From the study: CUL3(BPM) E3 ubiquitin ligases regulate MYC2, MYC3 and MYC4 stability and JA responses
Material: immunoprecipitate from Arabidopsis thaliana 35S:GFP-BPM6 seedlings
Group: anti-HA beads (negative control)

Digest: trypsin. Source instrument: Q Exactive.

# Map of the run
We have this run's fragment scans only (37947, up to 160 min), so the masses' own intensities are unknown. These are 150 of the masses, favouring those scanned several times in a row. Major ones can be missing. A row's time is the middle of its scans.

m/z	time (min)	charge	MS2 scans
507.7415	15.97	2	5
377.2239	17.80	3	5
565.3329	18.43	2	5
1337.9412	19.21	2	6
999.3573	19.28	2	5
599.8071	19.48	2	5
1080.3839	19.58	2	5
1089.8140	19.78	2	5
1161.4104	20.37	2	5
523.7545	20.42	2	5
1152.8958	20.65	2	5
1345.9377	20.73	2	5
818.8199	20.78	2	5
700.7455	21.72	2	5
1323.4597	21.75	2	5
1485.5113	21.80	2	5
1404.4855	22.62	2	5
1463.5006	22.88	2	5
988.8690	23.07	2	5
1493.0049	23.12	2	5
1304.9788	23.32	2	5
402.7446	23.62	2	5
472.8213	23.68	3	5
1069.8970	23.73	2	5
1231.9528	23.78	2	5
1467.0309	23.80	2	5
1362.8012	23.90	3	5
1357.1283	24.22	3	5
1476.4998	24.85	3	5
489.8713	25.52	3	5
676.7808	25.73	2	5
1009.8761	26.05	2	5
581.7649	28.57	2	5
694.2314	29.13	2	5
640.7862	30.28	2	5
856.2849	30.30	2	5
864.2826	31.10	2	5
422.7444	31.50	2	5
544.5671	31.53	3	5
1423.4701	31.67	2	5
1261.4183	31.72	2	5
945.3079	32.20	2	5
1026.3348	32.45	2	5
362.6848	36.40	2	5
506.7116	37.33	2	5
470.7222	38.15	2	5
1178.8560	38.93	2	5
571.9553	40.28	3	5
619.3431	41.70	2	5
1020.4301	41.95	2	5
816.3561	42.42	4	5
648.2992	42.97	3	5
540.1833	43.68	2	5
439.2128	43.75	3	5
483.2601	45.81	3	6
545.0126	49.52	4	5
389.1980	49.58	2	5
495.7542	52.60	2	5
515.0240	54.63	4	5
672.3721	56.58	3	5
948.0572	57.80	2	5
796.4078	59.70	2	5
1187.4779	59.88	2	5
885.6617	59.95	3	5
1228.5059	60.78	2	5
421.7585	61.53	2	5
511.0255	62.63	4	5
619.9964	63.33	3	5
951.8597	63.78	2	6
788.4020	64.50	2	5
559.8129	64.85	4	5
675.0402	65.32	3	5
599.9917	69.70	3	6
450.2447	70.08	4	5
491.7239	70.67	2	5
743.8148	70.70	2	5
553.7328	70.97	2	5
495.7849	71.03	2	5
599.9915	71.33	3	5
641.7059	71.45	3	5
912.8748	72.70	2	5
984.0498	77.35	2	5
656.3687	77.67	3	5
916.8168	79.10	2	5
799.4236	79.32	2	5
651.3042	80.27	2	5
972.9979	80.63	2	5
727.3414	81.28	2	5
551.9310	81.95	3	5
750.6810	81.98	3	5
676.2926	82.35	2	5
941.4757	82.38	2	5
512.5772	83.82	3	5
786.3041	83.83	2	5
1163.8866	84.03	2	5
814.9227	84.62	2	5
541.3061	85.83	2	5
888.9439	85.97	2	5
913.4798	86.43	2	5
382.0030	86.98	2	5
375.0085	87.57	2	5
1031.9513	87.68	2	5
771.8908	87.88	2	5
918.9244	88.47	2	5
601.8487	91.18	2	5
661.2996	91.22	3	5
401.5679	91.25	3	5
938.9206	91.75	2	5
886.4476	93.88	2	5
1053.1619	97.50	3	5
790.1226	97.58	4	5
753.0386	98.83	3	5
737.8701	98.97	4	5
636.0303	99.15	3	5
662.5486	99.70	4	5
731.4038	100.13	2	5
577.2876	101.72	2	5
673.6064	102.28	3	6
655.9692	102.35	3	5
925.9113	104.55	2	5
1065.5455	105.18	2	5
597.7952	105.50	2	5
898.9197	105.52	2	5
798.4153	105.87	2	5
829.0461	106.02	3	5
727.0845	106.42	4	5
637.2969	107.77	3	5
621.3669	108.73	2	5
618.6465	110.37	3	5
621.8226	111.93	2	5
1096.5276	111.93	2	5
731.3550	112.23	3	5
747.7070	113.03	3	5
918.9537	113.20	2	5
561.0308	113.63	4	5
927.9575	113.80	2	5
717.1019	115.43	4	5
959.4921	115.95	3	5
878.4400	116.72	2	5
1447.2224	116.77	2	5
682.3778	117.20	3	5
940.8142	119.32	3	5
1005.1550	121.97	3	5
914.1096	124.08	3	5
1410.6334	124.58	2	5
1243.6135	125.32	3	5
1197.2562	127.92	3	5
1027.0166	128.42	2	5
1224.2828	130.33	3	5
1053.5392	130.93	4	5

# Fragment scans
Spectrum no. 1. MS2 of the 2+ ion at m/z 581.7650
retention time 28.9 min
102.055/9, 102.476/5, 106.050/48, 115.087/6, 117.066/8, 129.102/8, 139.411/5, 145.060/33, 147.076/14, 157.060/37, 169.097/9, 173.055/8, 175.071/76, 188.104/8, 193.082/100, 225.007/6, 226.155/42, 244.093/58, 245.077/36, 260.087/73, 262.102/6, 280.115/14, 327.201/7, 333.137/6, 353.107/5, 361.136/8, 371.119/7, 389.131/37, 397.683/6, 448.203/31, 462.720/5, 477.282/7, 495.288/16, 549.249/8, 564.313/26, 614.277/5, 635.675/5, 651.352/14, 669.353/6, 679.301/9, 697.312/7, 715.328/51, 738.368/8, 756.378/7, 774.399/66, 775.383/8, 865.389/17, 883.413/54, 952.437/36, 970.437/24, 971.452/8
Fragment annotation:
- y1+ +S, 106.050
- y2+ +S, 193.082
- y3+ +S, 280.115
- y5+ +PA, 448.203
- y6+ +T, 549.249
- y8+ +PK, 774.399
- b2+ +SG, 145.060
- b3+ +D, 260.087
- b4+ +E, 389.131
- b6+ +PK, 614.277
- b7+ +T, 715.328
- b9+ +PA, 883.413
- b10+ +S, 970.437
- y2-H2O+, 175.071
- y3-H2O+, 262.102
- y4-H2O+, 333.137
- b4-H2O+, 371.119
- b7-H2O+, 697.312
- b8-H2O++, 397.683
- b10-H2O+, 952.437
- a2+, 117.066
- a4+, 361.136
- int. PA, 169.097
- int. GD, 173.055
- int. PK, 226.155
- int. DE, 245.077
- int. PKT, 327.201
- int. PKTPA, 495.288
- imm(E), 102.055
Candidates, best first:
1. SGDEPKTPASSS [0.99]
Protein: Heat shock factor-binding protein (HSBP, Q8GW48)

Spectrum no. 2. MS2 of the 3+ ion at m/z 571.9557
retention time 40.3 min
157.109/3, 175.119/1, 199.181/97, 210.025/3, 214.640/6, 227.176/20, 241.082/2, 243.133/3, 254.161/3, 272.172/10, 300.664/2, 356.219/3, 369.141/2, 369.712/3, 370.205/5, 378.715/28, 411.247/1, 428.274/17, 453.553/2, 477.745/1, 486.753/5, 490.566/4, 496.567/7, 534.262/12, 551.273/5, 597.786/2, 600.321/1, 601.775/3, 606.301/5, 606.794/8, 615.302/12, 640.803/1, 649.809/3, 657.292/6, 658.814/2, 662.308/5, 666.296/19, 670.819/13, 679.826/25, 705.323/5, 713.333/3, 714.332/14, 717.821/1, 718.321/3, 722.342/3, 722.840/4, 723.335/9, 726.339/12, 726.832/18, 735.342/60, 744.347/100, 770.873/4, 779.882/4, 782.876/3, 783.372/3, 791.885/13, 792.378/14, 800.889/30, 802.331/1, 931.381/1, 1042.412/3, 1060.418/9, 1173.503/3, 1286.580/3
Fragment annotation:
- y1+ +R, 175.119
- y2+ +P, 272.172
- y3+ +R, 428.274
- y3++, 214.640
- y5+ +GD, 600.321
- y5++, 300.664
- y6++ +R, 378.715
- y8++ +TD, 486.753
- y9++ +E, 551.273
- y10++ +Q, 615.302
- y11++ +E, 679.826
- y11+++, 453.553
- y12++ +E, 744.347
- y12+++, 496.567
- y13++ +I, 800.889
- y13+++, 534.262
- b2+ +LI, 227.176
- b3+ +E, 356.219
- b11+, 1286.580
- y1-H2O+, 157.109
- y2-H2O+, 254.161
- y3-NH3+, 411.247
- y6-H2O++, 369.712
- y6-NH3++, 370.205
- y8-H2O++, 477.745
- y10-H2O++, 606.301
- y10-NH3++, 606.794
- y11-H2O++, 670.819
- y12-H2O++, 735.342
- y13-H2O++, 791.885
- y13-NH3++, 792.378
- b12-NH3++, 713.333
- a2+, 199.181
- int. IE, 243.133
Candidates, best first:
1. LIEEQETDRGDRPR [0.99]
Protein: Photosynthetic NDH subunit of lumenal location 5, chloroplastic (PNSL5, Q9ASS6)

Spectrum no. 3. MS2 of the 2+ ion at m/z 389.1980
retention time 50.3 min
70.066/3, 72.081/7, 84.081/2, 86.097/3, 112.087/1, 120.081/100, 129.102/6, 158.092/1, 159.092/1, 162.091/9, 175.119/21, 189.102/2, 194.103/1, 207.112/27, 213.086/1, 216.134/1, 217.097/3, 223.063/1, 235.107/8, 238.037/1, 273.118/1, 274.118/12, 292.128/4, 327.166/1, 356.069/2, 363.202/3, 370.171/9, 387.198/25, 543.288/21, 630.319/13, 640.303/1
Fragment annotation:
- y1+ +R, 175.119
- y3+ +PD, 387.198
- y5+ +GV, 543.288
- y6+ +S, 630.319
- b2+ +FS, 235.107
- b3+ +G, 292.128
- y1-NH3+, 158.092
- y2-NH3+, 273.118
- y3-NH3+, 370.171
- b2-H2O+, 217.097
- b3-H2O+, 274.118
- a2+, 207.112
- int. PD, 213.086
- imm(P), 70.066
- imm(V), 72.081
- imm(R-NH3), 112.087
- imm(F), 120.081
Candidates, best first:
1. FSGVPDR [0.99]

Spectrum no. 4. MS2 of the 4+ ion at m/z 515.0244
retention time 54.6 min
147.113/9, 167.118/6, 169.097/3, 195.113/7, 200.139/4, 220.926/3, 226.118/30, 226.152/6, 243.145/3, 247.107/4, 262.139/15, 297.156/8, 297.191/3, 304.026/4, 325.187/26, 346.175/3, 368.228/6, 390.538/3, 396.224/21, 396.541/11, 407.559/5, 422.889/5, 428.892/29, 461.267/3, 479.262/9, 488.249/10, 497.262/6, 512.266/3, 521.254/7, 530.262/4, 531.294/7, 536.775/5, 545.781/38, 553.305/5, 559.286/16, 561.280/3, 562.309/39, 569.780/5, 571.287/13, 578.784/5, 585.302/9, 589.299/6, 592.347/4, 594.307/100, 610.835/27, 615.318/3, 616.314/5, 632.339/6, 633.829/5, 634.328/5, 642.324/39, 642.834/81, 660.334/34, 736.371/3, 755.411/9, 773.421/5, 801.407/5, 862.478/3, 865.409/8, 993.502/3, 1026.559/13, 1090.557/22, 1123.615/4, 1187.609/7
Fragment annotation:
- y1+ +K, 147.113
- y2+ +D, 262.139
- y4+ +AK, 461.267
- y6+ +QM[Oxidation], 736.371
- y7+ +E, 865.409
- y8+ +K, 993.502
- y9+ +P, 1090.557
- y9++, 545.781
- y10+ +P, 1187.609
- y10++, 594.307
- y10+++, 396.541
- y11++ +P, 642.834
- y11+++, 428.892
- y17++++, 497.262
- b2+ +AP, 169.097
- b3+ +Q, 297.156
- b4+ +V, 396.224
- b5+ +Y, 559.286
- b6+ +T, 660.334
- b7+ +I, 773.421
- y7-CH4SO+, 801.407
- y8-H2O++, 488.249
- y9-CH4SO+, 1026.559
- y9-H2O++, 536.775
- y10-CH4SO+, 1123.615
- y10-CH4SO++, 562.309
- y10-H2O++, 585.302
- y11-CH4SO++, 610.835
- y11-H2O++, 633.829
- b6-H2O+, 642.324
- b7-H2O+, 755.411
- a4+, 368.228
- a5+, 531.294
- a6+, 632.339
- int. PP-CO, 167.118
- int. PP, 195.113
- int. AK, 200.139
- int. PQ, 226.118
- int. PQV, 325.187
- int. PQVYT, 589.299
- y11-H2O++ iso1, 634.328
Candidates, best first:
1. APQVYTIPPPKEQM[Oxidation]AKDK [0.99]

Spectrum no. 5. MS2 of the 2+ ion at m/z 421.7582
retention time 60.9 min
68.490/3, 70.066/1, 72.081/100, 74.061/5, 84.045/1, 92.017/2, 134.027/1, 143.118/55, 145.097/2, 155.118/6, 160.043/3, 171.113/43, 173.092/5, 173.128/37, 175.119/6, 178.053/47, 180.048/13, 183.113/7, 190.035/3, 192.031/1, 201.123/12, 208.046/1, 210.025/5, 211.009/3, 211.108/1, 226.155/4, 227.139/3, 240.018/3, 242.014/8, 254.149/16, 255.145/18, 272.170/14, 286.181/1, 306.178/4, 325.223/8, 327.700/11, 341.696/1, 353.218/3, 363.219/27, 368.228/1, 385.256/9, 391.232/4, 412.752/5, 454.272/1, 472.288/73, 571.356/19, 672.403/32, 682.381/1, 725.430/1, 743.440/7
Fragment annotation:
- y1+ +R, 175.119
- y2+ +P, 272.170
- y3+ +L, 385.256
- y4+ +S, 472.288
- y5++ +V, 286.181
- y6+ +T, 672.403
- y7+ +A, 743.440
- b2+ +VA, 171.113
- y2-NH3+, 255.145
- y3-NH3+, 368.228
- y4-H2O+, 454.272
- y6-H2O++, 327.700
- y7-H2O+, 725.430
- y7-H2O++, 363.219
- b3-H2O+, 254.149
- b4-H2O+, 353.218
- a2+, 143.118
- parent-H2O++, 412.752
- int. AT-CO, 145.097
- int. AT, 173.092
- int. TV-CO, 173.128
- int. TV-H2O, 183.113
- int. TV, 201.123
- imm(P), 70.066
- imm(V), 72.081
- imm(T), 74.061
Candidates, best first:
1. VATVSLPR [0.99]
Protein: Trypsin (P00761, Sus scrofa), a common contaminant

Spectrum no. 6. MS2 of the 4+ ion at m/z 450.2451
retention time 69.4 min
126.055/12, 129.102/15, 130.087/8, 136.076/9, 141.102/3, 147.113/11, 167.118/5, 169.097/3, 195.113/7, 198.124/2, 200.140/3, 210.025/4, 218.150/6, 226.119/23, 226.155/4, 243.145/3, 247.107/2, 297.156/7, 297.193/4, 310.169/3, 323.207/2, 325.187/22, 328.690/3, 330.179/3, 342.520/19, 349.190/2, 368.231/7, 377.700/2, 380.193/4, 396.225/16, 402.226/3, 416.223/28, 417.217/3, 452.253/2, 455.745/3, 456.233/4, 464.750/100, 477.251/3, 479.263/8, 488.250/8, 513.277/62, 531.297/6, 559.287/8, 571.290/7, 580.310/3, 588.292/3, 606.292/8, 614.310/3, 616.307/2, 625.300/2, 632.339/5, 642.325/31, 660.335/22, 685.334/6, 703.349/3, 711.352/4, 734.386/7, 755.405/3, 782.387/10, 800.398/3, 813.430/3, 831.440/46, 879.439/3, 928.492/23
Compared with scan 4, this peptide measures about 259.12 Da lighter. The peaks in common include scan 4's b2+, b3+, b4+, b5+, b6+ and y1+. Moved by the same mass, divided by the ion's charge: scan 4's y6+ to 477.251 (y4+ here), y7+ to 606.292 (y5+ here), y8+ to 734.386 (y6+ here), y9+ to 831.440 (y7+ here), y9++ to 416.223 (y7++ here).
Fragment annotation:
- y1+ +K, 147.113
- y2+ +A, 218.150
- y3+ +M, 349.190
- y4+ +Q, 477.251
- y5+ +E, 606.292
- y6+ +K, 734.386
- y7+ +P, 831.440
- y7++, 416.223
- y8+ +P, 928.492
- y8++, 464.750
- y8+++, 310.169
- y9++ +P, 513.277
- y9+++, 342.520
- b2+ +AP, 169.097
- b3+ +Q, 297.156
- b4+ +V, 396.225
- b5+ +Y, 559.287
- b6+ +T, 660.335
- y1-H2O+, 129.102
- y1-NH3+, 130.087
- y2-H2O+, 200.140
- y7-H2O+, 813.430
- y8-H2O++, 455.745
- y8-NH3++, 456.233
- b6-H2O+, 642.325
- b7-H2O+, 755.405
- a2+, 141.102
- a4+, 368.231
- a6+, 632.339
- int. PP-CO, 167.118
- int. PP, 195.113
- int. PQ-CO, 198.124
- int. PQ, 226.119
- int. PK, 226.155
- int. PPK, 323.207
- int. PQV, 325.187
- int. PPKE, 452.253
- int. PQVY, 488.250
- int. PPKEQ, 580.310
- int. PKEQMA, 685.334
- int. PPKEQM, 711.352
- imm(Y), 136.076
Candidates, best first:
1. APQVYTIPPPKEQMAK [0.99]

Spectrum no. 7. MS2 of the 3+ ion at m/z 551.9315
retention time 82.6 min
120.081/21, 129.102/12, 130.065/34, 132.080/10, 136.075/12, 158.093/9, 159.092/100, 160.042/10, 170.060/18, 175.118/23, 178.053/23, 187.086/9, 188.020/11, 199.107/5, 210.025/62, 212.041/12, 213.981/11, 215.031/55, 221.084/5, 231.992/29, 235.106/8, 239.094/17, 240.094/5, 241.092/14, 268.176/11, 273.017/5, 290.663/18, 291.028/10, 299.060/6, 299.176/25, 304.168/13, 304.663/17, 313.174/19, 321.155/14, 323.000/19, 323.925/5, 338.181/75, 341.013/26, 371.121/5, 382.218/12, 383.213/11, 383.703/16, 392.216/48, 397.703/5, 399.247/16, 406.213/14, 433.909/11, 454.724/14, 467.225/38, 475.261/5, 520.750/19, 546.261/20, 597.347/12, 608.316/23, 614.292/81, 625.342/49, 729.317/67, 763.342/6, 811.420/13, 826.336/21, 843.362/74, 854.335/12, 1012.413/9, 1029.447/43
Fragment annotation:
- y1+ +R, 175.118
- y2+ +Y, 338.181
- y3+ +E, 467.225
- y4+ +F, 614.292
- y5+ +D, 729.317
- y6+ +N, 843.362
- y7+ +W, 1029.447
- y11++, 763.342
- b3+ +KRN, 399.247
- b5+ +PE, 625.342
- b5++, 313.174
- b6+ +W, 811.420
- b6++, 406.213
- b8++ +ND, 520.750
- y1-NH3+, 158.093
- y2-NH3+, 321.155
- y6-NH3+, 826.336
- y7-NH3+, 1012.413
- b2-NH3+, 268.176
- b3-NH3+, 382.218
- b5-NH3+, 608.316
- b5-H2O++, 304.168
- b5-NH3++, 304.663
- b6-NH3++, 397.703
- b7-NH3++, 454.724
- a5+, 597.347
- imm(F), 120.081
- imm(Y), 136.075
- imm(W), 159.092
Candidates, best first:
1. KRNPEWNDFEYR [0.99]
Protein: NAD(P)H-quinone oxidoreductase subunit H, chloroplastic (ndhH, P56753)

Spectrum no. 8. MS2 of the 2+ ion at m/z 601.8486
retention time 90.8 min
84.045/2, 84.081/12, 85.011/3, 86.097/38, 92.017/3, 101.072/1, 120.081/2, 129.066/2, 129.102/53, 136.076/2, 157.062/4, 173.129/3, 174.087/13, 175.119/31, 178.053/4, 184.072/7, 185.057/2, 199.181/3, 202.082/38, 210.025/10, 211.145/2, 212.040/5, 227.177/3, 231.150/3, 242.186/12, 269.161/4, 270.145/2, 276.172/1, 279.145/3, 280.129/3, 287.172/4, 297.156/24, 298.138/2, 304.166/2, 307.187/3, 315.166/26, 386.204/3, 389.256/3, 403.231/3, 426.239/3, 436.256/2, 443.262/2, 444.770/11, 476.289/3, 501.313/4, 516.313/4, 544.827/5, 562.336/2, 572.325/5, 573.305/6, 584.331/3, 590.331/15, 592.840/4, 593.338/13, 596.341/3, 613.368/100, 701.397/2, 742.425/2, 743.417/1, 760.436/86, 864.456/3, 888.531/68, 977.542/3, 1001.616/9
Fragment annotation:
- y1+ +R, 175.119
- y3+ +LD, 403.231
- y4+ +I, 516.313
- y5+ +P, 613.368
- y5++, 307.187
- y6+ +F, 760.436
- y7+ +K, 888.531
- y7++, 444.770
- y8+ +I, 1001.616
- y8++, 501.313
- y9++ +S, 544.827
- b2+ +NS, 202.082
- b3+ +I, 315.166
- b4+ +K, 443.262
- b5+ +F, 590.331
- y3-NH3+, 386.204
- y5-NH3+, 596.341
- y6-H2O+, 742.425
- y6-NH3+, 743.417
- y7-NH3++, 436.256
- b2-H2O+, 184.072
- b2-NH3+, 185.057
- b3-H2O+, 297.156
- b3-NH3+, 298.138
- b4-NH3+, 426.239
- b5-H2O+, 572.325
- b5-NH3+, 573.305
- a2+, 174.087
- a3+, 287.172
- a5+, 562.336
- parent-H2O++, 592.840
- parent-NH3++, 593.338
- int. IL-CO, 199.181
- int. PI, 211.145
- int. IL, 227.177
- int. IK, 242.186
- int. KF, 276.172
- int. IKF, 389.256
- int. SIKF, 476.289
- imm(K-NH3), 84.081
- imm(L/I), 86.097
- imm(F), 120.081
Candidates, best first:
1. NSIKFPILDR [0.99]
Protein: NAD(P)H-quinone oxidoreductase subunit K, chloroplastic (ndhK, P56756)

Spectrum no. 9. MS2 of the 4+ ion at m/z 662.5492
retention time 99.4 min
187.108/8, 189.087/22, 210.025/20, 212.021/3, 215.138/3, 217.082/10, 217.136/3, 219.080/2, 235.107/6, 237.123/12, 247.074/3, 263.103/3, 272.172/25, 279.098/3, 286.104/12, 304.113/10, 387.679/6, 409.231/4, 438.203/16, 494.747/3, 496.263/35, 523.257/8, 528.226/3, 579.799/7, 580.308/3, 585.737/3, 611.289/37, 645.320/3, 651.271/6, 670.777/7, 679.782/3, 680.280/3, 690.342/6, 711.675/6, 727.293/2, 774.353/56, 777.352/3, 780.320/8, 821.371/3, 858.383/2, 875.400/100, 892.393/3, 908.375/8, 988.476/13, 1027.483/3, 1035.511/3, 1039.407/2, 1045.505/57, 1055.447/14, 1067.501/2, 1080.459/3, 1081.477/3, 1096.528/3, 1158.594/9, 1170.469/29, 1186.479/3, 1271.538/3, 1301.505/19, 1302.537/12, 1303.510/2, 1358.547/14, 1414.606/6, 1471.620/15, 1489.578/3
Fragment annotation:
- y2+ +PR, 272.172
- y3+ +H, 409.231
- y4+ +S, 496.263
- y5+ +D, 611.289
- y6+ +Y, 774.353
- y6++, 387.679
- y7+ +T, 875.400
- y7++, 438.203
- y8+ +I, 988.476
- y8++, 494.747
- y9+ +G, 1045.505
- y9++, 523.257
- y10+ +L, 1158.594
- y10++, 579.799
- y11++ +M, 645.320
- y15++, 892.393
- b2+ +ST, 189.087
- b3+ +D, 304.113
- b9+, 1080.459
- b11+ +YD, 1358.547
- b11++, 679.782
- b12+ +M, 1489.578
- y7-NH3+, 858.383
- b3-H2O+, 286.104
- b11-H2O++, 670.777
- int. IT, 215.138
- int. TD, 217.082
- int. DM-CO, 219.080
- int. DF-CO, 235.107
- int. DM, 247.074
- int. DF, 263.103
- int. YD, 279.098
- b11++ iso1, 680.280
Candidates, best first:
1. STDFQERESYDMLGITYDSHPR [0.99]
Protein: NAD(P)H-quinone oxidoreductase subunit J, chloroplastic (ndhJ, P56754)

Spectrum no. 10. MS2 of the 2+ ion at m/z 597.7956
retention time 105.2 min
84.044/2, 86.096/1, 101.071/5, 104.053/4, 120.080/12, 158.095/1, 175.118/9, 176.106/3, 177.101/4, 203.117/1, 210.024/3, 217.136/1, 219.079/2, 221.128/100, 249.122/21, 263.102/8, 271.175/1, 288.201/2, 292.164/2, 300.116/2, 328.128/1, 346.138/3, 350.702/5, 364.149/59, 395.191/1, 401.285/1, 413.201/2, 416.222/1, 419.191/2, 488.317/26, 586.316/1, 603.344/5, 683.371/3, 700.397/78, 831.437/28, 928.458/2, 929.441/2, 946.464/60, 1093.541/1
Fragment annotation:
- y1+ +R, 175.118
- y2+ +I, 288.201
- y3+ +L, 401.285
- y4+ +S, 488.317
- y5+ +D, 603.344
- y6+ +P, 700.397
- y6++, 350.702
- y7+ +M, 831.437
- y7++, 416.222
- y8+ +D, 946.464
- b2+ +TF, 249.122
- b3+ +D, 364.149
- y2-NH3+, 271.175
- y5-NH3+, 586.316
- y6-NH3+, 683.371
- y8-H2O+, 928.458
- y8-NH3+, 929.441
- b3-H2O+, 346.138
- a2+, 221.128
- int. FD, 263.102
- int. PDS, 300.116
- int. PDSL, 413.201
- imm(L/I), 86.096
- imm(M), 104.053
- imm(F), 120.080
Candidates, best first:
1. TFDMPDSLIR [0.99]
Protein: BAG family molecular chaperone regulator 7 (BAG7, Q9LVA0)

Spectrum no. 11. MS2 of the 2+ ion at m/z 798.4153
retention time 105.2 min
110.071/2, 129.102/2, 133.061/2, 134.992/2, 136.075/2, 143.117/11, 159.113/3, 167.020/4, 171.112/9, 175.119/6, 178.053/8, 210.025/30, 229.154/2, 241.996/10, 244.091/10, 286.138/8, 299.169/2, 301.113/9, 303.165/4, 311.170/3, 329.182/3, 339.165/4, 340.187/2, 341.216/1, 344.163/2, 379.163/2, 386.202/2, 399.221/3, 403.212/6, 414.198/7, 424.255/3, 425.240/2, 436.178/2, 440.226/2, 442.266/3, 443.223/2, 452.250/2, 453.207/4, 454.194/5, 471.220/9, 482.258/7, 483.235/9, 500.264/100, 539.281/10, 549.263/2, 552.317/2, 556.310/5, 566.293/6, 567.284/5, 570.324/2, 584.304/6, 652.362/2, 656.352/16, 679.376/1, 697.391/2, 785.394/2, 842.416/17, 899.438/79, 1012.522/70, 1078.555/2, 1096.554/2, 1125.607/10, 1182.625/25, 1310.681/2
Fragment annotation:
- y1+ +R, 175.119
- y3+ +PM, 403.212
- y4+ +P, 500.264
- y6+ +GV, 656.352
- y7+ +E, 785.394
- y8+ +G, 842.416
- y9+ +G, 899.438
- y10+ +L, 1012.522
- y11+ +I, 1125.607
- y12+ +G, 1182.625
- y13+ +Q, 1310.681
- b2+ +GL, 171.112
- b3+ +D, 286.138
- b4+ +Q, 414.198
- b5+ +G, 471.220
- b6+ +I, 584.304
- b7+ +L, 697.391
- b12+, 1096.554
- y4-NH3+, 483.235
- b5-H2O+, 453.207
- b5-NH3+, 454.194
- b6-H2O+, 566.293
- b7-H2O+, 679.376
- b12-H2O+, 1078.555
- a2+, 143.117
- a4+, 386.202
- a5+, 443.223
- a6+, 556.310
- int. DQ, 244.091
- int. QGI, 299.169
- int. DQG, 301.113
- int. GILG, 341.216
Candidates, best first:
1. GLDQGILGGEGVPPMR [0.99]
Protein: Photosynthetic NDH subunit of lumenal location 4, chloroplastic (PNSL4, Q9SCY3)

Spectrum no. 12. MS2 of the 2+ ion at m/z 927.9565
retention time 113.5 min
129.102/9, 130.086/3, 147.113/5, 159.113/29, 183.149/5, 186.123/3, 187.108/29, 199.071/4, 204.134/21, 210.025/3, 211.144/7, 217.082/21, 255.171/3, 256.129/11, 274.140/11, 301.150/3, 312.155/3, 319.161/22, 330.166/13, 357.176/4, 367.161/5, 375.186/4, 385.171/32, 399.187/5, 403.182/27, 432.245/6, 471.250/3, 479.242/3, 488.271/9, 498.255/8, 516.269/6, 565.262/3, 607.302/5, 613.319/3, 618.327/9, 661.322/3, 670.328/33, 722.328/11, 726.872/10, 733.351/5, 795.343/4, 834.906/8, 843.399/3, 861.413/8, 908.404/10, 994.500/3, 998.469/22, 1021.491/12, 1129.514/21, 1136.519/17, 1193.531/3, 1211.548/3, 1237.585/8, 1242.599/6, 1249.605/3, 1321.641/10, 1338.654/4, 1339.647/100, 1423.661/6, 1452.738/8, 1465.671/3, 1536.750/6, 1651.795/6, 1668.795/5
Fragment annotation:
- y1+ +K, 147.113
- y2+ +G, 204.134
- y3+ +N[Deamidated], 319.161
- y4+ +L, 432.245
- y5+ +W, 618.327
- y6+ +D, 733.351
- y7+ +Q, 861.413
- y8+ +H, 998.469
- y9+ +M, 1129.514
- y9++, 565.262
- y10+ +I, 1242.599
- y11+ +P, 1339.647
- y11++, 670.328
- y12+ +L, 1452.738
- y12++, 726.872
- y14+ +SE, 1668.795
- y14++, 834.906
- b2+ +SV, 187.108
- b3+ +S, 274.140
- b4+ +E, 403.182
- b5+ +L, 516.269
- b6+ +P, 613.319
- b9+ +IMH, 994.500
- b11+ +QD, 1237.585
- b12+ +W, 1423.661
- b13+ +L, 1536.750
- b14+ +N[Deamidated], 1651.795
- y1-H2O+, 129.102
- y1-NH3+, 130.086
- y2-H2O+, 186.123
- y3-H2O+, 301.150
- y7-H2O+, 843.399
- y11-H2O+, 1321.641
- y11-H2O++, 661.322
- b3-H2O+, 256.129
- b4-H2O+, 385.171
- b5-H2O+, 498.255
- a2+, 159.113
- a4+, 375.186
- a5+, 488.271
- int. LP-CO, 183.149
- int. SE-H2O, 199.071
- int. LP, 211.144
- int. SE, 217.082
- int. SEL-H2O, 312.155
- int. SEL, 330.166
- int. PIMH, 479.242
- int. PIMHQ, 607.302
- int. PIMHQD, 722.328
Candidates, best first:
1. SVSELPIMHQDWLN[Deamidated]GK [0.99]

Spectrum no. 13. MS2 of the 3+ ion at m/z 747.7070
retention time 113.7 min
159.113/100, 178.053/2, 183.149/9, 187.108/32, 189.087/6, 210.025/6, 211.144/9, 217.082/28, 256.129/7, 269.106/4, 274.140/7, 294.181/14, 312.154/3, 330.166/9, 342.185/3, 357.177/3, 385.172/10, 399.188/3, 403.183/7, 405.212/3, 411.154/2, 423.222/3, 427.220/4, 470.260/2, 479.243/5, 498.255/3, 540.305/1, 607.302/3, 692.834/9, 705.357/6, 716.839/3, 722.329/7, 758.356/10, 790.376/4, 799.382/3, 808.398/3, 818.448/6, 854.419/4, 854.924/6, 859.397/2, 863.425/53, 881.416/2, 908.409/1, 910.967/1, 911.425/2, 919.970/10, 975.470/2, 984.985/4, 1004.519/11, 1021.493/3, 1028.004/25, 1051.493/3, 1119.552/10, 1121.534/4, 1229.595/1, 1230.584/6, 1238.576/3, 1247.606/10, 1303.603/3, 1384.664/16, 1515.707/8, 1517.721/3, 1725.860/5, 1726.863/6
Against scan 12, the neutral mass is about 386.20 Da heavier. Shared peaks include scan 12's b2+, b3+ and b4+. Shifted by that mass: scan 12's y3+ to 705.357 (y6+ here), y4+ to 818.448 (y7+ here), y5+ to 1004.519 (y8+ here), y6+ to 1119.552 (y9+ here), y7+ to 1247.606 (y10+ here).
Fragment annotation:
- y2+ +FK, 294.181
- y3+ +E, 423.222
- y6+ +N[Ammonia-loss]GK, 705.357
- y7+ +L, 818.448
- y8+ +W, 1004.519
- y9+ +D, 1119.552
- y10+ +Q, 1247.606
- y11+ +H, 1384.664
- y11++, 692.834
- y12+ +M, 1515.707
- y12++, 758.356
- y14++ +PI, 863.425
- y15++ +L, 919.970
- y17++ +SE, 1028.004
- b2+ +SV, 187.108
- b3+ +S, 274.140
- b4+ +E, 403.183
- y3-H2O+, 405.212
- y10-H2O+, 1229.595
- y10-NH3+, 1230.584
- y14-H2O++, 854.419
- y15-H2O++, 910.967
- b3-H2O+, 256.129
- b4-H2O+, 385.172
- b5-H2O+, 498.255
- a2+, 159.113
- int. LP-CO, 183.149
- int. SE-CO, 189.087
- int. LP, 211.144
- int. SE, 217.082
- int. MH, 269.106
- int. SEL-H2O, 312.154
- int. SEL, 330.166
- int. PIM, 342.185
- int. SELP, 427.220
- int. PIMH, 479.243
- int. PIMHQ, 607.302
- int. PIMHQD, 722.329
- y14-H2O++ iso1, 854.924
Candidates, best first:
1. SVSELPIMHQDWLN[Ammonia-loss]GKEFK [0.70]

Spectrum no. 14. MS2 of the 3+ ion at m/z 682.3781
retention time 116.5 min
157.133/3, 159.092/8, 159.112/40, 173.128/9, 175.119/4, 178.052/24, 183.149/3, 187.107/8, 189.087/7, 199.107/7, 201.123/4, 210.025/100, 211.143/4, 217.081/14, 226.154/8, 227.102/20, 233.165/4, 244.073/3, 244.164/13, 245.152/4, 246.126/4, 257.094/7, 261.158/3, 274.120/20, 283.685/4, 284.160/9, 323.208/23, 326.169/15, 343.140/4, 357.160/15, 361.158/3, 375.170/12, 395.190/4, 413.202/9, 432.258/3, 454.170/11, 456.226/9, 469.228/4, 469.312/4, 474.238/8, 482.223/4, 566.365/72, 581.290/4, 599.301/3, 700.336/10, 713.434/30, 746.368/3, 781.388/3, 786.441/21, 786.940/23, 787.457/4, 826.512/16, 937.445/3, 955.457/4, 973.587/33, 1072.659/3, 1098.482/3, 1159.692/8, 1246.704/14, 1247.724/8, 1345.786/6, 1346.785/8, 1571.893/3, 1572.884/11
Fragment annotation:
- y2+ +PK, 244.164
- y4+ +PK, 469.312
- y5+ +P, 566.365
- y5++, 283.685
- y6+ +F, 713.434
- y7+ +I, 826.512
- y8+ +F, 973.587
- y9+ +V, 1072.659
- y10+ +S, 1159.692
- y11+ +S, 1246.704
- y12+ +V, 1345.786
- y14+ +PE, 1571.893
- y14++, 786.441
- b2+ +IC[Carbamidomethyl], 274.120
- b3+ +T, 375.170
- b4+ +V, 474.238
- b6+ +PE, 700.336
- y2-H2O+, 226.154
- b3-H2O+, 357.160
- b4-H2O+, 456.226
- b7-H2O+, 781.388
- b9-H2O+, 955.457
- a2+, 246.126
- int. VS-CO, 159.112
- int. TV-CO, 173.128
- int. VS, 187.107
- int. PE-CO, 199.107
- int. TV, 201.123
- int. PE, 227.102
- int. FI-CO, 233.165
- int. FI, 261.158
- int. PPK, 323.208
- int. VPE, 326.169
- int. PEVS, 413.202
- int. PEVSSV, 599.301
- y14++ iso1, 786.940
- y12+ iso1, 1346.785
Candidates, best first:
1. IC[Carbamidomethyl]TVPEVSSVFIFPPKPK [0.99]

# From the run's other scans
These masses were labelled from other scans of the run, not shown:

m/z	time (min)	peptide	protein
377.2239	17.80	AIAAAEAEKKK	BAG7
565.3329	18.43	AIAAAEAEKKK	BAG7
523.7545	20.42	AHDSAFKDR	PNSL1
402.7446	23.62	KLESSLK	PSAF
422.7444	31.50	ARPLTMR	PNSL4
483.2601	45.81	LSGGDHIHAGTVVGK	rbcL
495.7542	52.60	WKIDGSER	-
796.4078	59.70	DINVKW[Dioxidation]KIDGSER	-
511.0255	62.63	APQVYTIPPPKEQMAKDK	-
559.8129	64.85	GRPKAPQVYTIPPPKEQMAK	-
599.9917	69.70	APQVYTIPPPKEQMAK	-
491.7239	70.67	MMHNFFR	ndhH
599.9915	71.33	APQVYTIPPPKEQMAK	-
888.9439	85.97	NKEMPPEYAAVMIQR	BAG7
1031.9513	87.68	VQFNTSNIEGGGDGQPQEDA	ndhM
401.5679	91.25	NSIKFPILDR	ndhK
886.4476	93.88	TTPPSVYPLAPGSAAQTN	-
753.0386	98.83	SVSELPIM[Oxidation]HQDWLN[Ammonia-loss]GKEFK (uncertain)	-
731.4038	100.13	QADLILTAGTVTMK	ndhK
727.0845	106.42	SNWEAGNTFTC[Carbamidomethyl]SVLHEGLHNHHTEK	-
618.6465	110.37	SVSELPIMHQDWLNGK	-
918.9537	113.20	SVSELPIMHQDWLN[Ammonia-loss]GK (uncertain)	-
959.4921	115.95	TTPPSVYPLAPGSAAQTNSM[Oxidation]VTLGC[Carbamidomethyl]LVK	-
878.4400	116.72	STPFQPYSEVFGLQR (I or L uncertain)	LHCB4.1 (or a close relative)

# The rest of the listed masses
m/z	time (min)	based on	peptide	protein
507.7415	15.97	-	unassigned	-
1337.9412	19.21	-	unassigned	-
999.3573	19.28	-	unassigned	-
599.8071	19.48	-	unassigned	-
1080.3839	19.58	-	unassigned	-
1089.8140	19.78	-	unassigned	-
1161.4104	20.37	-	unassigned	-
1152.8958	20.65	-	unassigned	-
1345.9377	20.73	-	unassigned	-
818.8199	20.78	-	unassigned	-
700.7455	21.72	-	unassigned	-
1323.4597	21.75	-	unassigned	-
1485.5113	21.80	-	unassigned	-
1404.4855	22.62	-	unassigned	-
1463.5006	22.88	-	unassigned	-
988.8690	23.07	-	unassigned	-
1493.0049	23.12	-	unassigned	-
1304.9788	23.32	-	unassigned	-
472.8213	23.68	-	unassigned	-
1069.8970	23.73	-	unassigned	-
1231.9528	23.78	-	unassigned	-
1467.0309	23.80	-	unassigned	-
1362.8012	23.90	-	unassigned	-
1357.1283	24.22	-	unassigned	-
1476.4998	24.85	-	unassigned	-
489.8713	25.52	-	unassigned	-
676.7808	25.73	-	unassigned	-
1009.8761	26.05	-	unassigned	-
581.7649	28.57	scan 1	SGDEPKTPASSS	HSBP
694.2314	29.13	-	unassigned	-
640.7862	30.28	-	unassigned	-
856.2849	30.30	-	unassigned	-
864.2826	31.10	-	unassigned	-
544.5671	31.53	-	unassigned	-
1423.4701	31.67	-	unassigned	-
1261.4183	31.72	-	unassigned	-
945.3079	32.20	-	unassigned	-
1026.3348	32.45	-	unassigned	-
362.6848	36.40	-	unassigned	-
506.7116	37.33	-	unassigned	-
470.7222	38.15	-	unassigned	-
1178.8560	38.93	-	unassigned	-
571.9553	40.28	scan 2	LIEEQETDRGDRPR	PNSL5
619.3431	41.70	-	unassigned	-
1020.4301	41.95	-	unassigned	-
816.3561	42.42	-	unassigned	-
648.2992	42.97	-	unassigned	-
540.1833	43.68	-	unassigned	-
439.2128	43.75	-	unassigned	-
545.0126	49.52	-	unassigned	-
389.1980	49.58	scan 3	FSGVPDR	-
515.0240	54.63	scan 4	APQVYTIPPPKEQM[Oxidation]AKDK	-
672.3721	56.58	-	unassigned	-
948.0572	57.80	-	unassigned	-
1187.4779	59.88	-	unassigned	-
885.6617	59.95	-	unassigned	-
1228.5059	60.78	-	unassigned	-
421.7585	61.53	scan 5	VATVSLPR	Trypsin (P00761) of Sus scrofa, a contaminant
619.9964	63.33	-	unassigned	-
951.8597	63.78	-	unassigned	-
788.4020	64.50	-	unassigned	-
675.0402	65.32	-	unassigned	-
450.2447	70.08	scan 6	APQVYTIPPPKEQMAK	-
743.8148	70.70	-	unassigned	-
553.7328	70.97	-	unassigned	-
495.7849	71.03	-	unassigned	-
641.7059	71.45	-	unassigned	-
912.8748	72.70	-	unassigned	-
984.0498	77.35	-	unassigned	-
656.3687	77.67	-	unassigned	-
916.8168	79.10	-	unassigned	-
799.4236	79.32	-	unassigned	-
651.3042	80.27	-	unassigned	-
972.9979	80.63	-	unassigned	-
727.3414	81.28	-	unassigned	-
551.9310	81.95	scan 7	KRNPEWNDFEYR	ndhH
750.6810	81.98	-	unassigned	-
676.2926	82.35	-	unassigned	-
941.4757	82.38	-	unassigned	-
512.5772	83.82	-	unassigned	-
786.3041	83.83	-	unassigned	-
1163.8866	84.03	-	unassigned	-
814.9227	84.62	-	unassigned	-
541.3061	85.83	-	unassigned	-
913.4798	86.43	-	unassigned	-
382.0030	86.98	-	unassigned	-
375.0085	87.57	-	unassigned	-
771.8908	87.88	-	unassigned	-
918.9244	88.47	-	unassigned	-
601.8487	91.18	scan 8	NSIKFPILDR	ndhK
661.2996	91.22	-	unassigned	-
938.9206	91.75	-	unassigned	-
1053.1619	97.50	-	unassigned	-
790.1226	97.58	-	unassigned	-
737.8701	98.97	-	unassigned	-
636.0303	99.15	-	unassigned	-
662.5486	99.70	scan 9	STDFQERESYDMLGITYDSHPR	ndhJ
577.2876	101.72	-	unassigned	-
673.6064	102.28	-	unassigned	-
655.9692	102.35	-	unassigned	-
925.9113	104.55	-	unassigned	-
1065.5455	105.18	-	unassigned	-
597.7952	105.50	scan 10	TFDMPDSLIR	BAG7
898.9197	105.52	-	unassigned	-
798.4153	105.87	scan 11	GLDQGILGGEGVPPMR	PNSL4
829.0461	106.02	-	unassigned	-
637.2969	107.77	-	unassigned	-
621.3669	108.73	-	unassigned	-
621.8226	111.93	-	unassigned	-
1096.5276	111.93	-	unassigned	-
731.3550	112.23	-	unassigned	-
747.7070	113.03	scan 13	SVSELPIMHQDWLN[Ammonia-loss]GKEFK (uncertain)	-
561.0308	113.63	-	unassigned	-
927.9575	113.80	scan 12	SVSELPIMHQDWLN[Deamidated]GK	-
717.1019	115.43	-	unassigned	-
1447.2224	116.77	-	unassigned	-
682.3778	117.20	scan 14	IC[Carbamidomethyl]TVPEVSSVFIFPPKPK	-
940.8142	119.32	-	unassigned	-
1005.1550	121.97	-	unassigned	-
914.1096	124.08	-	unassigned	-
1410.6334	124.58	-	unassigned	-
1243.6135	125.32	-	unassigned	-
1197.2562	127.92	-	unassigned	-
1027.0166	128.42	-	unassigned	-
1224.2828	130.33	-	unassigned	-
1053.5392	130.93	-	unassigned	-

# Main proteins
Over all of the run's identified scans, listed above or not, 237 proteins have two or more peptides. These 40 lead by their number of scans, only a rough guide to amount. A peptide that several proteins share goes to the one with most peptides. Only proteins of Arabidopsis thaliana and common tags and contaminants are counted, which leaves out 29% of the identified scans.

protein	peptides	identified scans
BAG family molecular chaperone regulator 7 (BAG7, Q9LVA0)	25	103
COP1-interactive protein 1 (CIP1, F4JZY1)	60	102
NAD(P)H-quinone oxidoreductase subunit H, chloroplastic (ndhH, P56753)	25	83
Ribulose bisphosphate carboxylase large chain (rbcL, O03042)	26	80
Protein CHUP1, chloroplastic (CHUP1, Q9LI74)	42	73
NAD(P)H-quinone oxidoreductase subunit U, chloroplastic (ndhU, Q84VQ4)	20	73
NAD(P)H-quinone oxidoreductase subunit K, chloroplastic (ndhK, P56756)	14	60
Keratin, type II cytoskeletal 1 (KRT1, P04264, Homo sapiens), a common contaminant	25	49
ATP synthase subunit beta, chloroplastic (atpB, P19366)	22	49
NAD(P)H-quinone oxidoreductase subunit N, chloroplastic (ndhN, Q9LVM2)	12	48
Trypsin (P00761, Sus scrofa), a common contaminant	11	48
Photosynthetic NDH subunit of lumenal location 1, chloroplastic (PNSL1, O80634)	13	45
NAD(P)H-quinone oxidoreductase subunit M, chloroplastic (ndhM, Q2V2S7)	12	45
Ribulose bisphosphate carboxylase/oxygenase activase, chloroplastic (RCA, P10896)	21	39
Keratin, type I cytoskeletal 10 (KRT10, P13645, Homo sapiens), a common contaminant	18	37
Photosynthetic NDH subunit of lumenal location 5, chloroplastic (PNSL5, Q9ASS6)	17	37
Glyceraldehyde-3-phosphate dehydrogenase GAPC1, cytosolic (GAPC1, P25858)	16	36
NAD(P)H-quinone oxidoreductase subunit J, chloroplastic (ndhJ, P56754)	9	35
NAD(P)H-quinone oxidoreductase subunit I, chloroplastic (ndhI, P56755)	9	34
Elongation factor 1-alpha 1 (A1, P0DH99)	16	32
Photosynthetic NDH subunit of lumenal location 2, chloroplastic (PNSL2, Q9XI73)	12	32
NAD(P)H-quinone oxidoreductase subunit L, chloroplastic (ndhL, Q9CAC5)	7	29
Photosynthetic NDH subunit of lumenal location 4, chloroplastic (PNSL4, Q9SCY3)	7	29
ATP synthase subunit alpha, chloroplastic (atpA, P56757)	16	28
Photosystem II CP43 reaction center protein (psbC, P56778)	10	28
Photosystem II CP47 reaction center protein (psbB, P56777)	14	26
Dehydrin ERD14 (ERD14, P42763)	10	26
Keratin, type II cytoskeletal 2 epidermal (KRT2, P35908, Homo sapiens), a common contaminant	17	25
Actin-7 (ACT7, P53492)	15	25
NAB domain-containing protein (At1g64330, A0A5S9WRX0)	13	25
Transketolase-1, chloroplastic (TKL-1, Q8RWV0)	16	24
Photosystem I reaction center subunit III, chloroplastic (PSAF, Q9SHE8)	10	24
Calcium sensing receptor, chloroplastic (CAS, Q9FN48)	11	21
Ubiquitin-ribosomal protein eL40z fusion protein (RPL40A, B9DHA6)	5	21
tRNA(adenine(34)) deaminase, chloroplastic (TADA, Q9S7I0)	17	20
BAG family molecular chaperone regulator 8, chloroplastic (BAG1, Q9LIB3)	13	20
Ferredoxin--NADP reductase, leaf isozyme 2, chloroplastic (LFNR2, Q8W493)	13	20
Nucleolin 1 (NUCL1, Q9FVQ1)	13	19
ADP,ATP carrier protein 1, mitochondrial (AAC1, P31167)	12	19
Chlorophyll a-b binding protein CP26, chloroplastic (LHCB5, Q9XF89)	11	19